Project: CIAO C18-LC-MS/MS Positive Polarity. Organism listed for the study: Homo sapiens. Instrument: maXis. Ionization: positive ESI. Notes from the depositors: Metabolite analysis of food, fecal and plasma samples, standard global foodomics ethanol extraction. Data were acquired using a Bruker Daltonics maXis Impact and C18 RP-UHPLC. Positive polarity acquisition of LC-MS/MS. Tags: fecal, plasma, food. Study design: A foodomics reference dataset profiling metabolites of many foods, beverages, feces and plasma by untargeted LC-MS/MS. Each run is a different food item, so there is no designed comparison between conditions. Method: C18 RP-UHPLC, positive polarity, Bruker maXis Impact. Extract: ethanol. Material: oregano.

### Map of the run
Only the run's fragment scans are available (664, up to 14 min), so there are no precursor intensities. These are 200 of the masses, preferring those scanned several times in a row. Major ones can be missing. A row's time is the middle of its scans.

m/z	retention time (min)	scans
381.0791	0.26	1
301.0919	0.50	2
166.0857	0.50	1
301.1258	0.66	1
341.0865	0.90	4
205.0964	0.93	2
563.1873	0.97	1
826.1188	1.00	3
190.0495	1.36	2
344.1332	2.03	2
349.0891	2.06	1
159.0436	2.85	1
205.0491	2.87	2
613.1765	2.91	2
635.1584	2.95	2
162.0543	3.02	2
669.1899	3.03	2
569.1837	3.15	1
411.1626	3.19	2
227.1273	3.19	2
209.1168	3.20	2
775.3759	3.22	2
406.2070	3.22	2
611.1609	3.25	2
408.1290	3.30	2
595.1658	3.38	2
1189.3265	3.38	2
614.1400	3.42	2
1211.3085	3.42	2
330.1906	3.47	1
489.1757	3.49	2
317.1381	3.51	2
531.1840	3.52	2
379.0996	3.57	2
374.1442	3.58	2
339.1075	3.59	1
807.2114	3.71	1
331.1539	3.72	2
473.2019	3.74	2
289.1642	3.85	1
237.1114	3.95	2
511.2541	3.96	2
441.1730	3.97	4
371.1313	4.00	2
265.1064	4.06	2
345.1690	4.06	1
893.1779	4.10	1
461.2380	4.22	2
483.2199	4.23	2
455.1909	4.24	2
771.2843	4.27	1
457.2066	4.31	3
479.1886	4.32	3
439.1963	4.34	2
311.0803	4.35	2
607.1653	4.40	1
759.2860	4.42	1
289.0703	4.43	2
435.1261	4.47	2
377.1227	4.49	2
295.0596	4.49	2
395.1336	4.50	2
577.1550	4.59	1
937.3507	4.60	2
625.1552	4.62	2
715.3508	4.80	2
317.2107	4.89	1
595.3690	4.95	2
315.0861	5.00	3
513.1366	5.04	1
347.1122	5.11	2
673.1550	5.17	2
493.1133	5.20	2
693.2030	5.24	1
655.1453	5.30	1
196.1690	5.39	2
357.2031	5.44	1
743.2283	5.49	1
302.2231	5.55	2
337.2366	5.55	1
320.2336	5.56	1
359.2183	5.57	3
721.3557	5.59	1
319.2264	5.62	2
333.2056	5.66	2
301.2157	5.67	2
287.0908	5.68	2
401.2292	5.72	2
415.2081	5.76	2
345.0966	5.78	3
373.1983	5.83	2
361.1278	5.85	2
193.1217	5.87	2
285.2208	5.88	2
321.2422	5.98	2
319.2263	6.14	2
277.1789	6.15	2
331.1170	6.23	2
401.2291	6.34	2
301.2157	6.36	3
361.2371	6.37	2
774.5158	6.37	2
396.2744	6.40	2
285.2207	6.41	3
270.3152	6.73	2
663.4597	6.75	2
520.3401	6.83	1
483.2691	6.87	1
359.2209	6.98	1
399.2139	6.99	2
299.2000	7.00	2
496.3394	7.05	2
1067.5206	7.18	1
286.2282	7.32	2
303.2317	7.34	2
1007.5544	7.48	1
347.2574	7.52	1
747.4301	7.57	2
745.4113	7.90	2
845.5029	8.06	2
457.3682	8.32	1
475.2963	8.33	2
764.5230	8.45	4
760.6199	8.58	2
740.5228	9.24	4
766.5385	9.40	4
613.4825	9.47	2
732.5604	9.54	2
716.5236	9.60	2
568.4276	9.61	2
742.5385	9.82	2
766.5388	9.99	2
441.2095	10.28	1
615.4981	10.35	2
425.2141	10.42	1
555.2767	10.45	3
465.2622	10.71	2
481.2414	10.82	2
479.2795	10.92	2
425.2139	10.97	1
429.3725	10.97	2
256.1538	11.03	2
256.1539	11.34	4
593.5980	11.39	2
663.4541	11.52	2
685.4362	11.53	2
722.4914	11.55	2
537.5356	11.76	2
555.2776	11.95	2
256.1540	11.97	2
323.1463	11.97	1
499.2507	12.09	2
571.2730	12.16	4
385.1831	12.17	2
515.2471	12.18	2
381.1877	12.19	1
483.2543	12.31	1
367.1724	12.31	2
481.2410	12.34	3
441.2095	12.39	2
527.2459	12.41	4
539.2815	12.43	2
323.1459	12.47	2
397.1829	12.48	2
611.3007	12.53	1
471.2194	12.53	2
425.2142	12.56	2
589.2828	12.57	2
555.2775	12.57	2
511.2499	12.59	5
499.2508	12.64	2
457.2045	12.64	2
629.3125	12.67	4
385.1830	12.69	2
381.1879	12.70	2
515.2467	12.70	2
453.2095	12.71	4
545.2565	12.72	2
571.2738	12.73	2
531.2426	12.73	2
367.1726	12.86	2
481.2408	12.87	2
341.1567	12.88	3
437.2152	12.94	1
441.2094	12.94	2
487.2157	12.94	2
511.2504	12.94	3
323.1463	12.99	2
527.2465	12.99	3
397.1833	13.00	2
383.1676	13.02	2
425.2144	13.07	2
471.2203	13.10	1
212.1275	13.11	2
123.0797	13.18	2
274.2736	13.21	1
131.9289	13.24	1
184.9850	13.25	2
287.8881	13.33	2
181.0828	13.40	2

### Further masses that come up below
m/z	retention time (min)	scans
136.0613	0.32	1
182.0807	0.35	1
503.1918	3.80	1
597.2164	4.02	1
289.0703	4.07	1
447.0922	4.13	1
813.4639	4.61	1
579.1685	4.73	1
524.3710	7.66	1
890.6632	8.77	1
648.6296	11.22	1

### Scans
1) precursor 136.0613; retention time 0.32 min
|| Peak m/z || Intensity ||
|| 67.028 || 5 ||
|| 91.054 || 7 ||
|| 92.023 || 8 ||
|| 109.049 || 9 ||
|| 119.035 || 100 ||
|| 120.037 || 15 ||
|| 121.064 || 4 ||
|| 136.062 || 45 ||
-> Putatively Adenine (C5H5N5, [M+H]+): Nc1ncnc2[nH]cnc12.
Assigned peaks:
- m/z 136.062 precursor
- m/z 119.035 C5H3N4+ (loss of NH3)
- m/z 92.023 C4H2N3+ (loss of CH4N2)
- m/z 67.028 C3H3N2+ (loss of C2H3N3)

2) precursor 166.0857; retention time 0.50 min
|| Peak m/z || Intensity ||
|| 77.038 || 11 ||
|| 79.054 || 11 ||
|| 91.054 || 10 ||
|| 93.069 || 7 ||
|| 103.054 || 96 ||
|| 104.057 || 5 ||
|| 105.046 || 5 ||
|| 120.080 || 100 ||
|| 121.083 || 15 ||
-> Neutral formula C9H11NO2 ([M+H]+); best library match Phenylalanine, SMILES c1(CC(N)C(=O)O)ccccc1. Belongs to Organic acids and derivatives > Carboxylic acids and derivatives.
Assigned peaks:
- m/z 120.080 C8H10N+ phenylalanine immonium
- m/z 103.054 C8H7+ (loss of CH5NO2)
- m/z 93.069 C7H9+ (piece *Cc1ccccc1)
- m/z 91.054 C7H7+ benzyl/tropylium
- m/z 79.054 C6H7+ (piece *c1ccccc1)

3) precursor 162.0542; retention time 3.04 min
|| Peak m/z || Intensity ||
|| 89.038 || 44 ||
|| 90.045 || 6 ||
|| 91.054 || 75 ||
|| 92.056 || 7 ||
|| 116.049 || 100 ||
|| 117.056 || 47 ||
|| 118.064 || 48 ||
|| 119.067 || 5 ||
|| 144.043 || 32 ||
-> Neutral formula C9H7NO2 ([M+H]+); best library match Indole-3-carboxylic acid, SMILES O=C(O)c1c[nH]c2ccccc12. Compound class: Indoles and derivatives.
Assigned peaks:
- m/z 144.043 C9H6NO+ (loss of H2O)
- m/z 118.064 C8H8N+ (loss of CO2)
- m/z 117.056 C8H7N+•
- m/z 116.049 C8H6N+ (loss of CH2O2)
- m/z 91.054 C7H7+ (loss of C2HNO2)
- m/z 89.038 C7H5+ (loss of C2H3NO2)

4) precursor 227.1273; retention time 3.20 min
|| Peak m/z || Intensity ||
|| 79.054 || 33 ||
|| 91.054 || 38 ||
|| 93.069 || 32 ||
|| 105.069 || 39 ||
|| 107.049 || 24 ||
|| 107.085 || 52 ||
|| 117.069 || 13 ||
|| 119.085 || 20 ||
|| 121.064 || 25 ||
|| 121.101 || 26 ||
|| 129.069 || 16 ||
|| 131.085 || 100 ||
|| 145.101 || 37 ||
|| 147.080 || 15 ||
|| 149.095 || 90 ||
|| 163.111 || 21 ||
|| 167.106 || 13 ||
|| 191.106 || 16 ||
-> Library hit: 12-hydroxyjasmonic acid; C12H18O4; [M+H]+; O=C(O)CC1CCC(=O)C1CC=CCCO. Belongs to Fatty Acyls.
Assigned peaks:
- m/z 191.106 C12H15O2+ (loss of 2 H2O)
- m/z 167.106 C10H15O2+ (piece *C1CCC(=O)C1CC=CCCO)
- m/z 163.111 C11H15O+ (loss of CH2O2 + H2O)
- m/z 149.095 C10H13O+ (loss of C2H6O3)
- m/z 147.080 C10H11O+
- m/z 145.101 C11H13+
- m/z 131.085 C10H11+
- m/z 129.069 C10H9+
- m/z 121.101 C9H13+
- m/z 121.064 C8H9O+
- m/z 119.085 C9H11+
- m/z 117.069 C9H9+
- m/z 107.085 C8H11+
- m/z 107.049 C7H7O+
- m/z 105.069 C8H9+
- m/z 93.069 C7H9+
- m/z 91.054 C7H7+
- m/z 79.054 C6H7+

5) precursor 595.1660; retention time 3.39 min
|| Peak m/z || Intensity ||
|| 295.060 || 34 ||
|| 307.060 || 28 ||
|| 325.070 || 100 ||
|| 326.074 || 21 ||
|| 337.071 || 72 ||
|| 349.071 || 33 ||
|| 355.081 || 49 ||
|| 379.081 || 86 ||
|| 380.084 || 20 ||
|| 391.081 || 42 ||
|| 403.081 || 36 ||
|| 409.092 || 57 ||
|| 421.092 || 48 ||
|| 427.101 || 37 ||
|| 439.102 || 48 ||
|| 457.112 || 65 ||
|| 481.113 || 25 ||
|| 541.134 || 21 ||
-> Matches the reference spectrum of Vicenin 2. Formula C27H30O15, ion [M+H]+, structure C1(O)C(O)C(CO)OC(c2c(O)c(C3OC(CO)C(O)C(O)C3O)c(O)c3c(=O)cc(-c4ccc(O)cc4)oc23)C1O. The isomer 5,7-dihydroxy-3-(4-hydroxyphenyl)-6,8-bis[3,4,5-trihydroxy-6-(hydroxymethyl)oxan-2-yl]chromen-4-one (O=c1c(-c2ccc(O)cc2)coc2c(C3OC(CO)C(O)C(O)C3O)c(O)c(C3OC(CO)C(O)C(O)C3O)c(O)c12) fits about as well.
Assigned peaks:
- m/z 541.134 C27H25O12+ (loss of 3 H2O)
- m/z 481.113 C25H21O10+
- m/z 457.112 C23H21O10+
- m/z 427.101 C22H19O9+
- m/z 355.081 C19H15O7+
- m/z 337.071 C19H13O6+
- m/z 325.070 C18H13O6+
- m/z 307.060 C18H11O5+
- m/z 295.060 C17H11O5+

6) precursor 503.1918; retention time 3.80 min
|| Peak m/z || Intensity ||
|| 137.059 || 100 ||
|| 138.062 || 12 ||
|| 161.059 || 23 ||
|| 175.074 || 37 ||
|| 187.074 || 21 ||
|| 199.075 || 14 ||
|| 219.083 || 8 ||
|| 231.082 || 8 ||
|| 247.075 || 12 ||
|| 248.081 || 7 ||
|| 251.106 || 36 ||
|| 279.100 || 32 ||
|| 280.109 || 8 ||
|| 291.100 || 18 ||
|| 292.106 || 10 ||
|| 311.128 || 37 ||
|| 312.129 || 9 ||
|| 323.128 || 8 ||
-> Level 2: Dehydrodiconiferyl alcohol 4-O-beta-D-glucopyranoside | C26H32O11 | [M+H-H2O]+ | COc1cc(C2Oc3c(OC)cc(C=CCO)cc3C2CO)ccc1OC1OC(CO)C(O)C(O)C1O Regioisomers cannot be ruled out by MS2. Belongs to Phenylpropanoids and polyketides / 2-arylbenzofuran flavonoids.
Assigned peaks:
- m/z 323.128 C20H19O4+
- m/z 311.128 C19H19O4+
- m/z 291.100 C19H15O3+
- m/z 279.100 C18H15O3+
- m/z 251.106 C17H15O2+
- m/z 247.075 C17H11O2+
- m/z 199.075 C13H11O2+
- m/z 187.074 C12H11O2+
- m/z 175.074 C11H11O2+
- m/z 161.059 C10H9O2+

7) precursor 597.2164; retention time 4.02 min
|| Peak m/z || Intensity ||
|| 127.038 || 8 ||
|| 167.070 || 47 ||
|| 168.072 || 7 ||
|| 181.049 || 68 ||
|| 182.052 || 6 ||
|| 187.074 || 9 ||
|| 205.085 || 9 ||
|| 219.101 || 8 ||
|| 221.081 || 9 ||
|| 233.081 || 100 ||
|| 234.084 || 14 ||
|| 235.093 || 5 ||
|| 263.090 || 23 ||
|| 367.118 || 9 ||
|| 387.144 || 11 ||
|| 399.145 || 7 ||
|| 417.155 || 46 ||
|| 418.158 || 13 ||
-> [M+H]+ of C28H36O14; a weak lead is COc1cc(C(=O)C2COC(c3cc(OC)c(OC4OC(CO)C(O)C(O)C4O)c(OC)c3)C2CO)cc(OC)c1O or something close to it. (p = 0.51). Likely class: Lignan glycosides.
Assigned peaks:
- m/z 417.155 C22H25O8+
- m/z 399.145 C15H27O12+
- m/z 387.144 C21H23O7+
- m/z 263.090 C14H15O5+
- m/z 233.081 C13H13O4+
- m/z 221.081 C12H13O4+
- m/z 219.101 C13H15O3+
- m/z 205.085 C12H13O3+
- m/z 187.074 C12H11O2+
- m/z 181.049 C9H9O4+
- m/z 167.070 C9H11O3+
- m/z 127.038 C6H7O3+

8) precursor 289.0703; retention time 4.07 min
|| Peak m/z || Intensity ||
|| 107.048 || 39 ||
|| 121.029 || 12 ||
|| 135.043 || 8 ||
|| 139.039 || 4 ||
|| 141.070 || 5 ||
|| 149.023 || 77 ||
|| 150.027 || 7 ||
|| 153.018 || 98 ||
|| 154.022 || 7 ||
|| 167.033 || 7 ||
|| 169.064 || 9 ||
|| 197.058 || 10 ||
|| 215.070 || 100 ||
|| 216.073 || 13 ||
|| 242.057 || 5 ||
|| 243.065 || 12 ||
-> Level 2: Dihydrokaempferol | C15H12O6 | [M+H]+ | O=C1c2c(O)cc(O)cc2OC(c2ccc(O)cc2)C1O Could also be O=C1C(O)c2c(O)cc(O)cc2OC1c1ccc(O)cc1.
Assigned peaks:
- m/z 243.065 C14H11O4+ (loss of CH2O2)
- m/z 215.070 C13H11O3+ (loss of C2H2O3)
- m/z 197.058 C13H9O2+ (loss of C2H4O4)
- m/z 169.064 C12H9O+
- m/z 167.033 C8H7O4+
- m/z 153.018 C7H5O4+
- m/z 149.023 C8H5O3+
- m/z 139.039 C7H7O3+
- m/z 135.043 C8H7O2+
- m/z 121.029 C7H5O2+
- m/z 107.048 C7H7O+

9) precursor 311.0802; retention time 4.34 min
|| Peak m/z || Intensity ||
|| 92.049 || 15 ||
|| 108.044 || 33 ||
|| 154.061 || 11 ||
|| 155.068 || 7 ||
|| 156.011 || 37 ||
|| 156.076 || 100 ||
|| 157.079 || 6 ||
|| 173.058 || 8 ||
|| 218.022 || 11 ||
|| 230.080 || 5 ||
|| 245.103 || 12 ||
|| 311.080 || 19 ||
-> [M+H]+ of C12H14N4O4S, probably Sulfadimethoxine, COc1cc(NS(=O)(=O)c2ccc(N)cc2)nc(OC)n1. (p = 0.79). Likely class: Benzene and substituted derivatives.
Candidates for C12H14N4O4S [M+H]+, with the chance of each:
- Sulfadimethoxine, COc1cc(NS(=O)(=O)c2ccc(N)cc2)nc(OC)n1 79%
- sulphamoprine, COc1cc(OC)nc(NS(=O)(=O)c2ccc(N)cc2)n1 9%
- Sulfadoxine, COc1ncnc(NS(=O)(=O)c2ccc(N)cc2)c1OC 5%
- none of these 7%
Assigned peaks:
- m/z 311.080 precursor
- m/z 245.103 C12H13N4O2+ (loss of H2O2S)
- m/z 218.022 C6H8N3O4S+ (piece *S(=O)(=O)Nc1cc(OC)nc(OC)n1)
- m/z 156.076 C6H10N3O2+ (piece *Nc1cc(OC)nc(OC)n1)
- m/z 156.011 C6H6NO2S+ (piece *S(=O)(=O)c1ccc(N)cc1)
- m/z 154.061 C6H8N3O2+ (piece *Nc1cc(OC)nc(OC)n1)
- m/z 108.044 C6H6NO+
- m/z 92.049 C6H6N+ (piece *c1ccc(N)cc1)

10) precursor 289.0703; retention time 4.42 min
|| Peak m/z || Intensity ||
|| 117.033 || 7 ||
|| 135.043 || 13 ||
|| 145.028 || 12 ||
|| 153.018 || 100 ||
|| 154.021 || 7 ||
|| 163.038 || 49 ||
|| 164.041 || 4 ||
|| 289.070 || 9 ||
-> C15H12O6, seen as [M+H]+. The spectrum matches Eriodictyol, O=C1CC(c2ccc(O)c(O)c2)Oc2cc(O)cc(O)c21 (MSI level 2). The isomer O=C1c2cc(O)cc(O)c2OCC1c1ccc(O)c(O)c1 fits about as well. Class: Flavonoids.
Assigned peaks:
- m/z 289.070 precursor
- m/z 163.038 C9H7O3+
- m/z 153.018 C7H5O4+
- m/z 145.028 C9H5O2+
- m/z 135.043 C8H7O2+
- m/z 117.033 C8H5O+

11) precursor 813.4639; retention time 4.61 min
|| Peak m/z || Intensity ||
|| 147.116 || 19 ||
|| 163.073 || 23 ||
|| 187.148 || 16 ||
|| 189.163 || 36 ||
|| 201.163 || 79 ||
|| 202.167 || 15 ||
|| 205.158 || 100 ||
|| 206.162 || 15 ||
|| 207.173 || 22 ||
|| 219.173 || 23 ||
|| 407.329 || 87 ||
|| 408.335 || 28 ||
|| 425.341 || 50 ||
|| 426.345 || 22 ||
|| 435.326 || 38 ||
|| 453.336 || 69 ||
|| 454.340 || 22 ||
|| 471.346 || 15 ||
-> [M+H]+ of C42H68O15; a weak lead is CC1(C)CCC2(C(=O)OC3OC(COC4OC(CO)C(O)C(O)C4O)C(O)C(O)C3O)CCC3(C)C(=CCC4C5(C)CC(O)C(O)C(C)(C)C5CCC43C)C2C1O or something close to it. (p = 0.52). Likely class: Prenol lipids.
Assigned peaks:
- m/z 471.346 C30H47O4+
- m/z 453.336 C30H45O3+
- m/z 435.326 C30H43O2+
- m/z 425.341 C29H45O2+
- m/z 407.329 C29H43O+
- m/z 219.173 C15H23O+
- m/z 207.173 C14H23O+
- m/z 205.158 C14H21O+
- m/z 201.163 C15H21+
- m/z 189.163 C14H21+
- m/z 187.148 C14H19+
- m/z 147.116 C11H15+

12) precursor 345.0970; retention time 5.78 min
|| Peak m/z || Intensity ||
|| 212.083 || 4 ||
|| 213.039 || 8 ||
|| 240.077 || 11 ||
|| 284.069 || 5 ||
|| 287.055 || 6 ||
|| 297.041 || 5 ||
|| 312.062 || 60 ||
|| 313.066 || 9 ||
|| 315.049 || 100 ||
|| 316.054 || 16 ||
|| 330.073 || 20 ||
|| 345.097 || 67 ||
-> Tentative: Nevadensin (C18H16O7, [M+H]+), COc1ccc(-c2cc(=O)c3c(O)c(OC)c(O)c(OC)c3o2)cc1, or a close isomer.
Assigned peaks:
- m/z 345.097 precursor
- m/z 330.073 C17H14O7+•
- m/z 315.049 C16H11O7+ (loss of C2H6)
- m/z 312.062 C17H12O6+•
- m/z 287.055 C15H11O6+ (loss of C3H6O)
- m/z 213.039 C9H9O6+

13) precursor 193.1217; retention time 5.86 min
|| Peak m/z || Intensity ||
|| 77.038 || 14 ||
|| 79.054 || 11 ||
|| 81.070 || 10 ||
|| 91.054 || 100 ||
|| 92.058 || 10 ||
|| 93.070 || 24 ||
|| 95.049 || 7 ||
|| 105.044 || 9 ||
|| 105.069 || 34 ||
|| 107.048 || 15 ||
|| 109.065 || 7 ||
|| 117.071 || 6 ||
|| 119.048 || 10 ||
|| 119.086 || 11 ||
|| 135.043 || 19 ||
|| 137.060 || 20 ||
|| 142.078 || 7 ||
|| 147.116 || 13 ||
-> [M+H]+ of C12H16O2; best candidate, uncertain: Senkyunolide A, CCCCC1OC(=O)C2=C1CCC=C2. (p = 0.57).
Candidates for C12H16O2 [M+H]+, with the chance of each:
- Senkyunolide A, CCCCC1OC(=O)C2=C1CCC=C2 57%
- 3-butan-2-yl-4,5-dihydro-3H-2-benzofuran-1-one, CCC(C)C1OC(=O)C2=C1CCC=C2 5%
- none of these 38%
Assigned peaks:
- m/z 147.116 C11H15+ (loss of CH2O2)
- m/z 135.043 C8H7O2+ (loss of C4H10)
- m/z 119.086 C9H11+ (loss of C3H6O2)
- m/z 119.048 C8H7O+ (loss of C4H10O)
- m/z 109.065 C7H9O+ (loss of C5H8O)
- m/z 107.048 C7H7O+ (loss of C5H10O)
- m/z 105.069 C8H9+ (loss of C4H8O2)
- m/z 95.049 C6H7O+ (loss of C6H10O)
- m/z 93.070 C7H9+
- m/z 91.054 C7H7+
- m/z 81.070 C6H9+
- m/z 79.054 C6H7+
- m/z 77.038 C6H5+

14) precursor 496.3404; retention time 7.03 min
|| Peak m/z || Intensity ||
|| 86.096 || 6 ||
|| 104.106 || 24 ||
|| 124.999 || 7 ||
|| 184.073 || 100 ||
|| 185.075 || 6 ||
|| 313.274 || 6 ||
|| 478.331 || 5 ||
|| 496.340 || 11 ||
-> LPC 16:0, C24H50NO7P, [M+H]+; lysophosphatidylcholine by its class-specific fragments.
Assigned peaks:
- m/z 496.340 precursor
- m/z 313.274 C19H37O3+
- m/z 184.073 C5H15NO4P+
- m/z 124.999 C2H6O4P+
- m/z 104.106 C5H14NO+
- m/z 86.096 C5H12N+

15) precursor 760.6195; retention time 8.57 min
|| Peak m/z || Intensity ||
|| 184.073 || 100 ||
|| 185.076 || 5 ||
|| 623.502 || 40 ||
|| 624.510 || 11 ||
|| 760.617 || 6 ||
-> ether phosphatidylcholine; PC O-35:1; C43H86NO7P; [M+H]+.
Assigned peaks:
- m/z 760.617 precursor
- m/z 623.502 C34H72O7P+
- m/z 184.073 C5H15NO4P+

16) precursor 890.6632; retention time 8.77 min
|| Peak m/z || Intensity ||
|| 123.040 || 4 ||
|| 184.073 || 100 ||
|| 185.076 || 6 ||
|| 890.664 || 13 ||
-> Lipid: PC 44:6 (C52H92NO8P, [M+H]+).
Assigned peaks:
- m/z 890.664 precursor
- m/z 184.073 C5H15NO4P+

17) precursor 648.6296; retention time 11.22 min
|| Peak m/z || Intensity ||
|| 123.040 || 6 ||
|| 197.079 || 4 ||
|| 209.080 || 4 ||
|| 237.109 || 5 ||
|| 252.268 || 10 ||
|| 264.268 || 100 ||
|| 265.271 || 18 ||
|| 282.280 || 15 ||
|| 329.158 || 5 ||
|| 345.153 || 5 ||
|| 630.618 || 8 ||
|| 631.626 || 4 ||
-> ceramide; Cer 18:1;O2/24:1; C42H81NO3; [M+H]+.
Assigned peaks:
- m/z 630.618 C42H80NO2+ (loss of H2O)
- m/z 264.268 C18H34N+
- m/z 252.268 C17H34N+

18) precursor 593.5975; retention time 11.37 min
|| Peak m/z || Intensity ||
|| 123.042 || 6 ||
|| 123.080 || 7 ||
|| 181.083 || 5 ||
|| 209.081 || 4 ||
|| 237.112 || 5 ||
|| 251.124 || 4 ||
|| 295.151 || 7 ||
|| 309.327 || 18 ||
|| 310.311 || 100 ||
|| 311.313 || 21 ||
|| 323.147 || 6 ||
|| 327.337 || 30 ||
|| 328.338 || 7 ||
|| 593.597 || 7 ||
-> [M+H]+ of C38H76N2O2; a weak lead is CCCCCCCCCCCCCCCCCC(=O)NCCNC(=O)CCCCCCCCCCCCCCCCC or something close to it. (p = 0.66).
Assigned peaks:
- m/z 593.597 precursor
- m/z 327.337 C20H43N2O+
- m/z 310.311 C20H40NO+
- m/z 309.327 C20H41N2+
- m/z 123.080 C8H11O+

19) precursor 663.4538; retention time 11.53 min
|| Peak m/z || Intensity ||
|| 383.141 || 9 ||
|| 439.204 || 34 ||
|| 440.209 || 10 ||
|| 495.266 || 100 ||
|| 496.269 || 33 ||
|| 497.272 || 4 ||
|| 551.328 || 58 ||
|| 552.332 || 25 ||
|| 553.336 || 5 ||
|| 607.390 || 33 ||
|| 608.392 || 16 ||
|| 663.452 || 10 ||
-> Tris(2,4-di-tert-butylphenyl)phosphate, C42H63O4P, [M+H]+, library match (level 2). SMILES CC(C)(C)c1ccc(OP(=O)(Oc2ccc(C(C)(C)C)cc2C(C)(C)C)Oc2ccc(C(C)(C)C)cc2C(C)(C)C)c(C(C)(C)C)c1.
Assigned peaks:
- m/z 663.452 precursor
- m/z 607.390 C38H56O4P+ (loss of C4H8)
- m/z 551.328 C34H48O4P+
- m/z 495.266 C30H40O4P+
- m/z 383.141 C22H24O4P+

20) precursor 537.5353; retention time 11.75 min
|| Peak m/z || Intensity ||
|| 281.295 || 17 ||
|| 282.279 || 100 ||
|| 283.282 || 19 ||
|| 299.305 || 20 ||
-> [M+H]+ of C34H68N2O2; a weak lead is N-[2-(hexadecanoylamino)ethyl]hexadecanamide, CCCCCCCCCCCCCCCC(=O)NCCNC(=O)CCCCCCCCCCCCCCC or something close to it. (p = 0.68). Likely class: Fatty Acyls.
Assigned peaks:
- m/z 299.305 C18H39N2O+
- m/z 282.279 C18H36NO+
- m/z 281.295 C18H37N2+

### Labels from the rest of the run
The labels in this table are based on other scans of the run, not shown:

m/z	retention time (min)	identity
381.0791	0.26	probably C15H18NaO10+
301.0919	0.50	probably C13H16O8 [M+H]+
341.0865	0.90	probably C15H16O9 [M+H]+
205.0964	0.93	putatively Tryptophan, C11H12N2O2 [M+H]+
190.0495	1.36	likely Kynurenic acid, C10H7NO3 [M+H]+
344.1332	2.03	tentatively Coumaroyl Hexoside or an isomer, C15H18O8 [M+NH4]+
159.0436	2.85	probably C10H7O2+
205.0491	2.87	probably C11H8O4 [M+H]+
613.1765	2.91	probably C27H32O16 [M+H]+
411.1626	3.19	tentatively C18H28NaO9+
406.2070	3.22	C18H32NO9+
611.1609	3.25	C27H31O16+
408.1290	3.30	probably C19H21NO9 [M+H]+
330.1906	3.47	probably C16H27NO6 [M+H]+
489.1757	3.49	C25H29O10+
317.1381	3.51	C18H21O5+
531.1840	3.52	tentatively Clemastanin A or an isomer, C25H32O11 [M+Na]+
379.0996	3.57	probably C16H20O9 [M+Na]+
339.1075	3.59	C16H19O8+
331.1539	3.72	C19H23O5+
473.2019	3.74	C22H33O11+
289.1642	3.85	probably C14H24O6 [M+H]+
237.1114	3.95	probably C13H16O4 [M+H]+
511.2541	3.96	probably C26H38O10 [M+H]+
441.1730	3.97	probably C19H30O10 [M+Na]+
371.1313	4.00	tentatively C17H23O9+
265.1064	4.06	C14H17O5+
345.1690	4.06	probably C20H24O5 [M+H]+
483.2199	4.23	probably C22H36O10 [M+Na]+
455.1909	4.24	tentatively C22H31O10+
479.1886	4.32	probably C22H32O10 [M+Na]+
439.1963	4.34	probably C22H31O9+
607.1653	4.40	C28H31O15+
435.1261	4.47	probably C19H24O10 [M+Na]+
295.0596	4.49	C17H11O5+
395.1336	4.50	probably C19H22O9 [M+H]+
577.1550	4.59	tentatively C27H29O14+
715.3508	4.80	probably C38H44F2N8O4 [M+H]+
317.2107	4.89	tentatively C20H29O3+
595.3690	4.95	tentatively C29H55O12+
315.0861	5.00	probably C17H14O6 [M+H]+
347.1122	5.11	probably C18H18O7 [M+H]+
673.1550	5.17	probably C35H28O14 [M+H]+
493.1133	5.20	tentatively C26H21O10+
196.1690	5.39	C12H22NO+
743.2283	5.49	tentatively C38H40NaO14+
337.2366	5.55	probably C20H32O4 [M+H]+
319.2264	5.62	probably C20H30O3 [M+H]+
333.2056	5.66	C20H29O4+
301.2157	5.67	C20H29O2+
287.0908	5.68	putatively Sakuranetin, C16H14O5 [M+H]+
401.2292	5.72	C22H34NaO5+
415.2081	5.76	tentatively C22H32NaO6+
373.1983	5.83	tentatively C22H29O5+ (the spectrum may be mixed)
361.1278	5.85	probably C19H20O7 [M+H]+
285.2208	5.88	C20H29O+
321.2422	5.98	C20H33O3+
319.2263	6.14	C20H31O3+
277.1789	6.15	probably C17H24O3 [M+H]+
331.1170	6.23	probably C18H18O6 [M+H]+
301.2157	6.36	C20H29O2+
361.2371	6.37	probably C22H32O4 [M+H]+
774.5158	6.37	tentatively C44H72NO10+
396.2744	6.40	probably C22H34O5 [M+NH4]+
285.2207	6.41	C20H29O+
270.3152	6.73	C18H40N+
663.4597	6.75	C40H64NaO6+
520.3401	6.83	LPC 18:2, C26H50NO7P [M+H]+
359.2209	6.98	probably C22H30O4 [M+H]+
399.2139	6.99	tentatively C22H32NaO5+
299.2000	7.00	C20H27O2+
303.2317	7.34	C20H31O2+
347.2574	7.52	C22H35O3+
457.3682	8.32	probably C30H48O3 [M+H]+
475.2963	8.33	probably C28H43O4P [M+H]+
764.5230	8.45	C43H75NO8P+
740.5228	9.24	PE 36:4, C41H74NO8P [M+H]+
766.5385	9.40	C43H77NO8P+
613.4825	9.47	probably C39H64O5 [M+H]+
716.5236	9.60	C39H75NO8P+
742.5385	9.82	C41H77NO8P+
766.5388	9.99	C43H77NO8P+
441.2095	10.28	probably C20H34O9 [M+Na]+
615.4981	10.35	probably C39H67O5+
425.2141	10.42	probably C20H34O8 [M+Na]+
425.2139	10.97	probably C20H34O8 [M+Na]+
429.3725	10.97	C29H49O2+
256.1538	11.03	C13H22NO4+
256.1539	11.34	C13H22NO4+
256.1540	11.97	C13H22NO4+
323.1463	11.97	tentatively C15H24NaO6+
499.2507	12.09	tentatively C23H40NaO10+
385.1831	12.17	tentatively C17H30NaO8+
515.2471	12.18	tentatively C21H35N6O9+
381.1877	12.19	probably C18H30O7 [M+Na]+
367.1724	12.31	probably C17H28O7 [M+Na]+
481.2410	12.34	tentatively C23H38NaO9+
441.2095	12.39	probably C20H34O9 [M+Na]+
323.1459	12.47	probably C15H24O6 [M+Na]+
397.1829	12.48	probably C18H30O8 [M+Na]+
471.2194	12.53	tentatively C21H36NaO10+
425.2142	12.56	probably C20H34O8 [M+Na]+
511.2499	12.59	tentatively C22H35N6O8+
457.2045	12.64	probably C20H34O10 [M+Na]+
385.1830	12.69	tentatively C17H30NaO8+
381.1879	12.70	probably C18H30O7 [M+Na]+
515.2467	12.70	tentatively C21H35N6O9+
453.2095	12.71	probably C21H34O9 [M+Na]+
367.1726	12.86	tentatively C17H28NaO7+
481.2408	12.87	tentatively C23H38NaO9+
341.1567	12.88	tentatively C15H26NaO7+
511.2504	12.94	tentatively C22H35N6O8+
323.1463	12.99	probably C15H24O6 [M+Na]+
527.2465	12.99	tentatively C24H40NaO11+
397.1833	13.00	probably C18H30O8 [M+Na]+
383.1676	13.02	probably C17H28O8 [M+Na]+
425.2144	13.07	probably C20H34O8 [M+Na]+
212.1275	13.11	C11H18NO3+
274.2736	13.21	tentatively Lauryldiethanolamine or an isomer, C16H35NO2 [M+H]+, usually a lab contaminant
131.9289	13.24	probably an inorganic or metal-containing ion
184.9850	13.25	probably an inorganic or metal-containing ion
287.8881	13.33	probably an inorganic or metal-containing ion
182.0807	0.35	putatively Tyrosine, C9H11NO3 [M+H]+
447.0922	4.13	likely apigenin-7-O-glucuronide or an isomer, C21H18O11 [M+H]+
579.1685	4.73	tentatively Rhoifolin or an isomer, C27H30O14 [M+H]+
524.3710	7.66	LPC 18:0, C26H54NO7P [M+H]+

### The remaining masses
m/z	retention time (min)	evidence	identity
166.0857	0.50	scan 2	putatively Phenylalanine, C9H11NO2 [M+H]+
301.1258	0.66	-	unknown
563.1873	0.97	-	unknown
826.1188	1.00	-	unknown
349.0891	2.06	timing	probably [M+Na]+ of the molecule that gives 344.1332 (tentatively Coumaroyl Hexoside or an isomer)
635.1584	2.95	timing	probably [M+Na]+ of the molecule that gives 613.1765 (C27H32O16)
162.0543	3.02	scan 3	putatively Indole-3-carboxylic acid, C9H7NO2 [M+H]+
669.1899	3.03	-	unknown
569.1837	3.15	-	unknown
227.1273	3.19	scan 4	putatively 12-hydroxyjasmonic acid, C12H18O4 [M+H]+
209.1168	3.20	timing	probably [M+H-H2O]+ of the molecule that gives 227.1273 (putatively 12-hydroxyjasmonic acid)
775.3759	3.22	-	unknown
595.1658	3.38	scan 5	putatively Vicenin 2 or an isomer, C27H30O15 [M+H]+
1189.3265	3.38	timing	probably [2M+H]+ of the molecule that gives 595.1658 (putatively Vicenin 2 or an isomer)
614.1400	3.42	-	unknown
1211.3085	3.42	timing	probably [2M+Na]+ of the molecule that gives 595.1658 (putatively Vicenin 2 or an isomer)
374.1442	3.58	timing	probably [M+NH4]+ of the molecule that gives 379.0996 (C16H20O9)
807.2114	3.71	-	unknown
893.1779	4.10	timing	probably [2M+H]+ of the molecule that gives 447.0922 (likely apigenin-7-O-glucuronide or an isomer)
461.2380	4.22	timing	probably [M+H]+ of the molecule that gives 483.2199 (C22H36O10)
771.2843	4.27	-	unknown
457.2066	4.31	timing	probably [M+H]+ of the molecule that gives 479.1886 (C22H32O10)
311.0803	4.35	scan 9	likely Sulfadimethoxine, C12H14N4O4S [M+H]+, often an added standard
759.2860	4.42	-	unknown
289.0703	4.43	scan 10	putatively Eriodictyol or an isomer, C15H12O6 [M+H]+
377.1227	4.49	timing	probably [M+H-H2O]+ of the molecule that gives 395.1336 (C19H22O9)
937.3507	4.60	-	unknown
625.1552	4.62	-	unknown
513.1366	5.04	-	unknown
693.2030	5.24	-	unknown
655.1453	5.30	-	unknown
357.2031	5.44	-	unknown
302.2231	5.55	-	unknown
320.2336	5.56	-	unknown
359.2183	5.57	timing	probably [M+Na]+ of the molecule that gives 337.2366 (C20H32O4)
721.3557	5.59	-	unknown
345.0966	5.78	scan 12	tentatively Nevadensin or an isomer, C18H16O7 [M+H]+
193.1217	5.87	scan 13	tentatively Senkyunolide A, C12H16O2 [M+H]+
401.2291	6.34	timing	probably [M+Na]+ of the molecule that gives 396.2744 (C22H34O5)
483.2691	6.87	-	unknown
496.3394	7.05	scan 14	LPC 16:0, C24H50NO7P [M+H]+
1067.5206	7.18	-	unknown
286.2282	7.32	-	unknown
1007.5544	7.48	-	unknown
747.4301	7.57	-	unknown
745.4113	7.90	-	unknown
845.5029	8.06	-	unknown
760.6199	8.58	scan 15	PC O-35:1, C43H86NO7P [M+H]+
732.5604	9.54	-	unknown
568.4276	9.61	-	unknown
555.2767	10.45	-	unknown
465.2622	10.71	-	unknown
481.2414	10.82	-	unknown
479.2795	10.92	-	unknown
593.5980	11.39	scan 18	tentatively CCCCCCCCCCCCCCCCCC(=O)NCCNC(=O)CCCCCCCCCCCCCCCCC or an isomer, C38H76N2O2 [M+H]+, usually a lab contaminant
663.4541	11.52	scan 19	putatively Tris(2,4-di-tert-butylphenyl)phosphate, C42H63O4P [M+H]+, usually a lab contaminant
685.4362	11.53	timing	probably [M+Na]+ of the molecule that gives 663.4541 (putatively Tris(2,4-di-tert-butylphenyl)phosphate), usually a lab contaminant
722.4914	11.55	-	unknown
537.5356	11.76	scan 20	tentatively N-[2-(hexadecanoylamino)ethyl]hexadecanamide or an isomer, C34H68N2O2 [M+H]+, usually a lab contaminant
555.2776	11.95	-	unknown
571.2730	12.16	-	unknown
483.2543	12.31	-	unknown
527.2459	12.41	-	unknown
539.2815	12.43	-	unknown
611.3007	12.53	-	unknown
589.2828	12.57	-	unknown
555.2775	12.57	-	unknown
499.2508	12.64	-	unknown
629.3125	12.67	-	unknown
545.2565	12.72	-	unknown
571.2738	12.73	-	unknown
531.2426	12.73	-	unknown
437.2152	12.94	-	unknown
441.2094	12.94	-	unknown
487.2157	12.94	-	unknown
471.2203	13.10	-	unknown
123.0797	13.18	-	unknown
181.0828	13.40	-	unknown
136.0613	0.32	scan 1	putatively Adenine, C5H5N5 [M+H]+
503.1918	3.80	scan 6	putatively Dehydrodiconiferyl alcohol 4-O-beta-D-glucopyranoside or an isomer, C26H32O11 [M+H-H2O]+
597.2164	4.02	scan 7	tentatively COc1cc(C(=O)C2COC(c3cc(OC)c(OC4OC(CO)C(O)C(O)C4O)c(OC)c3)C2CO)cc(OC)c1O or an isomer, C28H36O14 [M+H]+
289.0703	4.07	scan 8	putatively Dihydrokaempferol or an isomer, C15H12O6 [M+H]+
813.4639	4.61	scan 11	tentatively CC1(C)CCC2(C(=O)OC3OC(COC4OC(CO)C(O)C(O)C4O)C(O)C(O)C3O)CCC3(C)C(=CCC4C5(C)CC(O)C(O)C(C)(C)C5CCC43C)C2C1O or an isomer, C42H68O15 [M+H]+
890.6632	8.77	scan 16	PC 44:6, C52H92NO8P [M+H]+
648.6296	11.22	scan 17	Cer 18:1;O2/24:1, C42H81NO3 [M+H]+

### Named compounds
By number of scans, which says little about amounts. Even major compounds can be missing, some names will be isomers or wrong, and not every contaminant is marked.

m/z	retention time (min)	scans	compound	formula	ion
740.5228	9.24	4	PE 36:4	C41H74NO8P	[M+H]+
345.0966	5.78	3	tentatively Nevadensin or an isomer	C18H16O7	[M+H]+
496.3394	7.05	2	LPC 16:0	C24H50NO7P	[M+H]+
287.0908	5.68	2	putatively Sakuranetin	C16H14O5	[M+H]+
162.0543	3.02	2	putatively Indole-3-carboxylic acid	C9H7NO2	[M+H]+
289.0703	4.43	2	putatively Eriodictyol or an isomer	C15H12O6	[M+H]+
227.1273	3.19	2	putatively 12-hydroxyjasmonic acid	C12H18O4	[M+H]+
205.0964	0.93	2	putatively Tryptophan	C11H12N2O2	[M+H]+
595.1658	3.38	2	putatively Vicenin 2 or an isomer	C27H30O15	[M+H]+
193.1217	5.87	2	tentatively Senkyunolide A	C12H16O2	[M+H]+
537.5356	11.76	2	tentatively N-[2-(hexadecanoylamino)ethyl]hexadecanamide or an isomer, usually a lab contaminant	C34H68N2O2	[M+H]+
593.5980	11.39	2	tentatively CCCCCCCCCCCCCCCCCC(=O)NCCNC(=O)CCCCCCCCCCCCCCCCC or an isomer, usually a lab contaminant	C38H76N2O2	[M+H]+
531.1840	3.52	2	tentatively Clemastanin A or an isomer	C25H32O11	[M+Na]+
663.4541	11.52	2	putatively Tris(2,4-di-tert-butylphenyl)phosphate, usually a lab contaminant	C42H63O4P	[M+H]+
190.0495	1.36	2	likely Kynurenic acid	C10H7NO3	[M+H]+
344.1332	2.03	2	tentatively Coumaroyl Hexoside or an isomer	C15H18O8	[M+NH4]+
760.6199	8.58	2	PC O-35:1	C43H86NO7P	[M+H]+
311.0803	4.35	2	likely Sulfadimethoxine, often an added standard	C12H14N4O4S	[M+H]+
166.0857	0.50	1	putatively Phenylalanine	C9H11NO2	[M+H]+
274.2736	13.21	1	tentatively Lauryldiethanolamine or an isomer, usually a lab contaminant	C16H35NO2	[M+H]+
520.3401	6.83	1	LPC 18:2	C26H50NO7P	[M+H]+
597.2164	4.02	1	tentatively COc1cc(C(=O)C2COC(c3cc(OC)c(OC4OC(CO)C(O)C(O)C4O)c(OC)c3)C2CO)cc(OC)c1O or an isomer	C28H36O14	[M+H]+
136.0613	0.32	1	putatively Adenine	C5H5N5	[M+H]+
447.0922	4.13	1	likely apigenin-7-O-glucuronide or an isomer	C21H18O11	[M+H]+
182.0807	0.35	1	putatively Tyrosine	C9H11NO3	[M+H]+
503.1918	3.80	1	putatively Dehydrodiconiferyl alcohol 4-O-beta-D-glucopyranoside or an isomer	C26H32O11	[M+H-H2O]+
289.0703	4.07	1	putatively Dihydrokaempferol or an isomer	C15H12O6	[M+H]+
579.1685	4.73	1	tentatively Rhoifolin or an isomer	C27H30O14	[M+H]+
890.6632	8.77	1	PC 44:6	C52H92NO8P	[M+H]+
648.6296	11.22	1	Cer 18:1;O2/24:1	C42H81NO3	[M+H]+
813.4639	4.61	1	tentatively CC1(C)CCC2(C(=O)OC3OC(COC4OC(CO)C(O)C(O)C4O)C(O)C(O)C3O)CCC3(C)C(=CCC4C5(C)CC(O)C(O)C(C)(C)C5CCC43C)C2C1O or an isomer	C42H68O15	[M+H]+
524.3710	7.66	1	LPC 18:0	C26H54NO7P	[M+H]+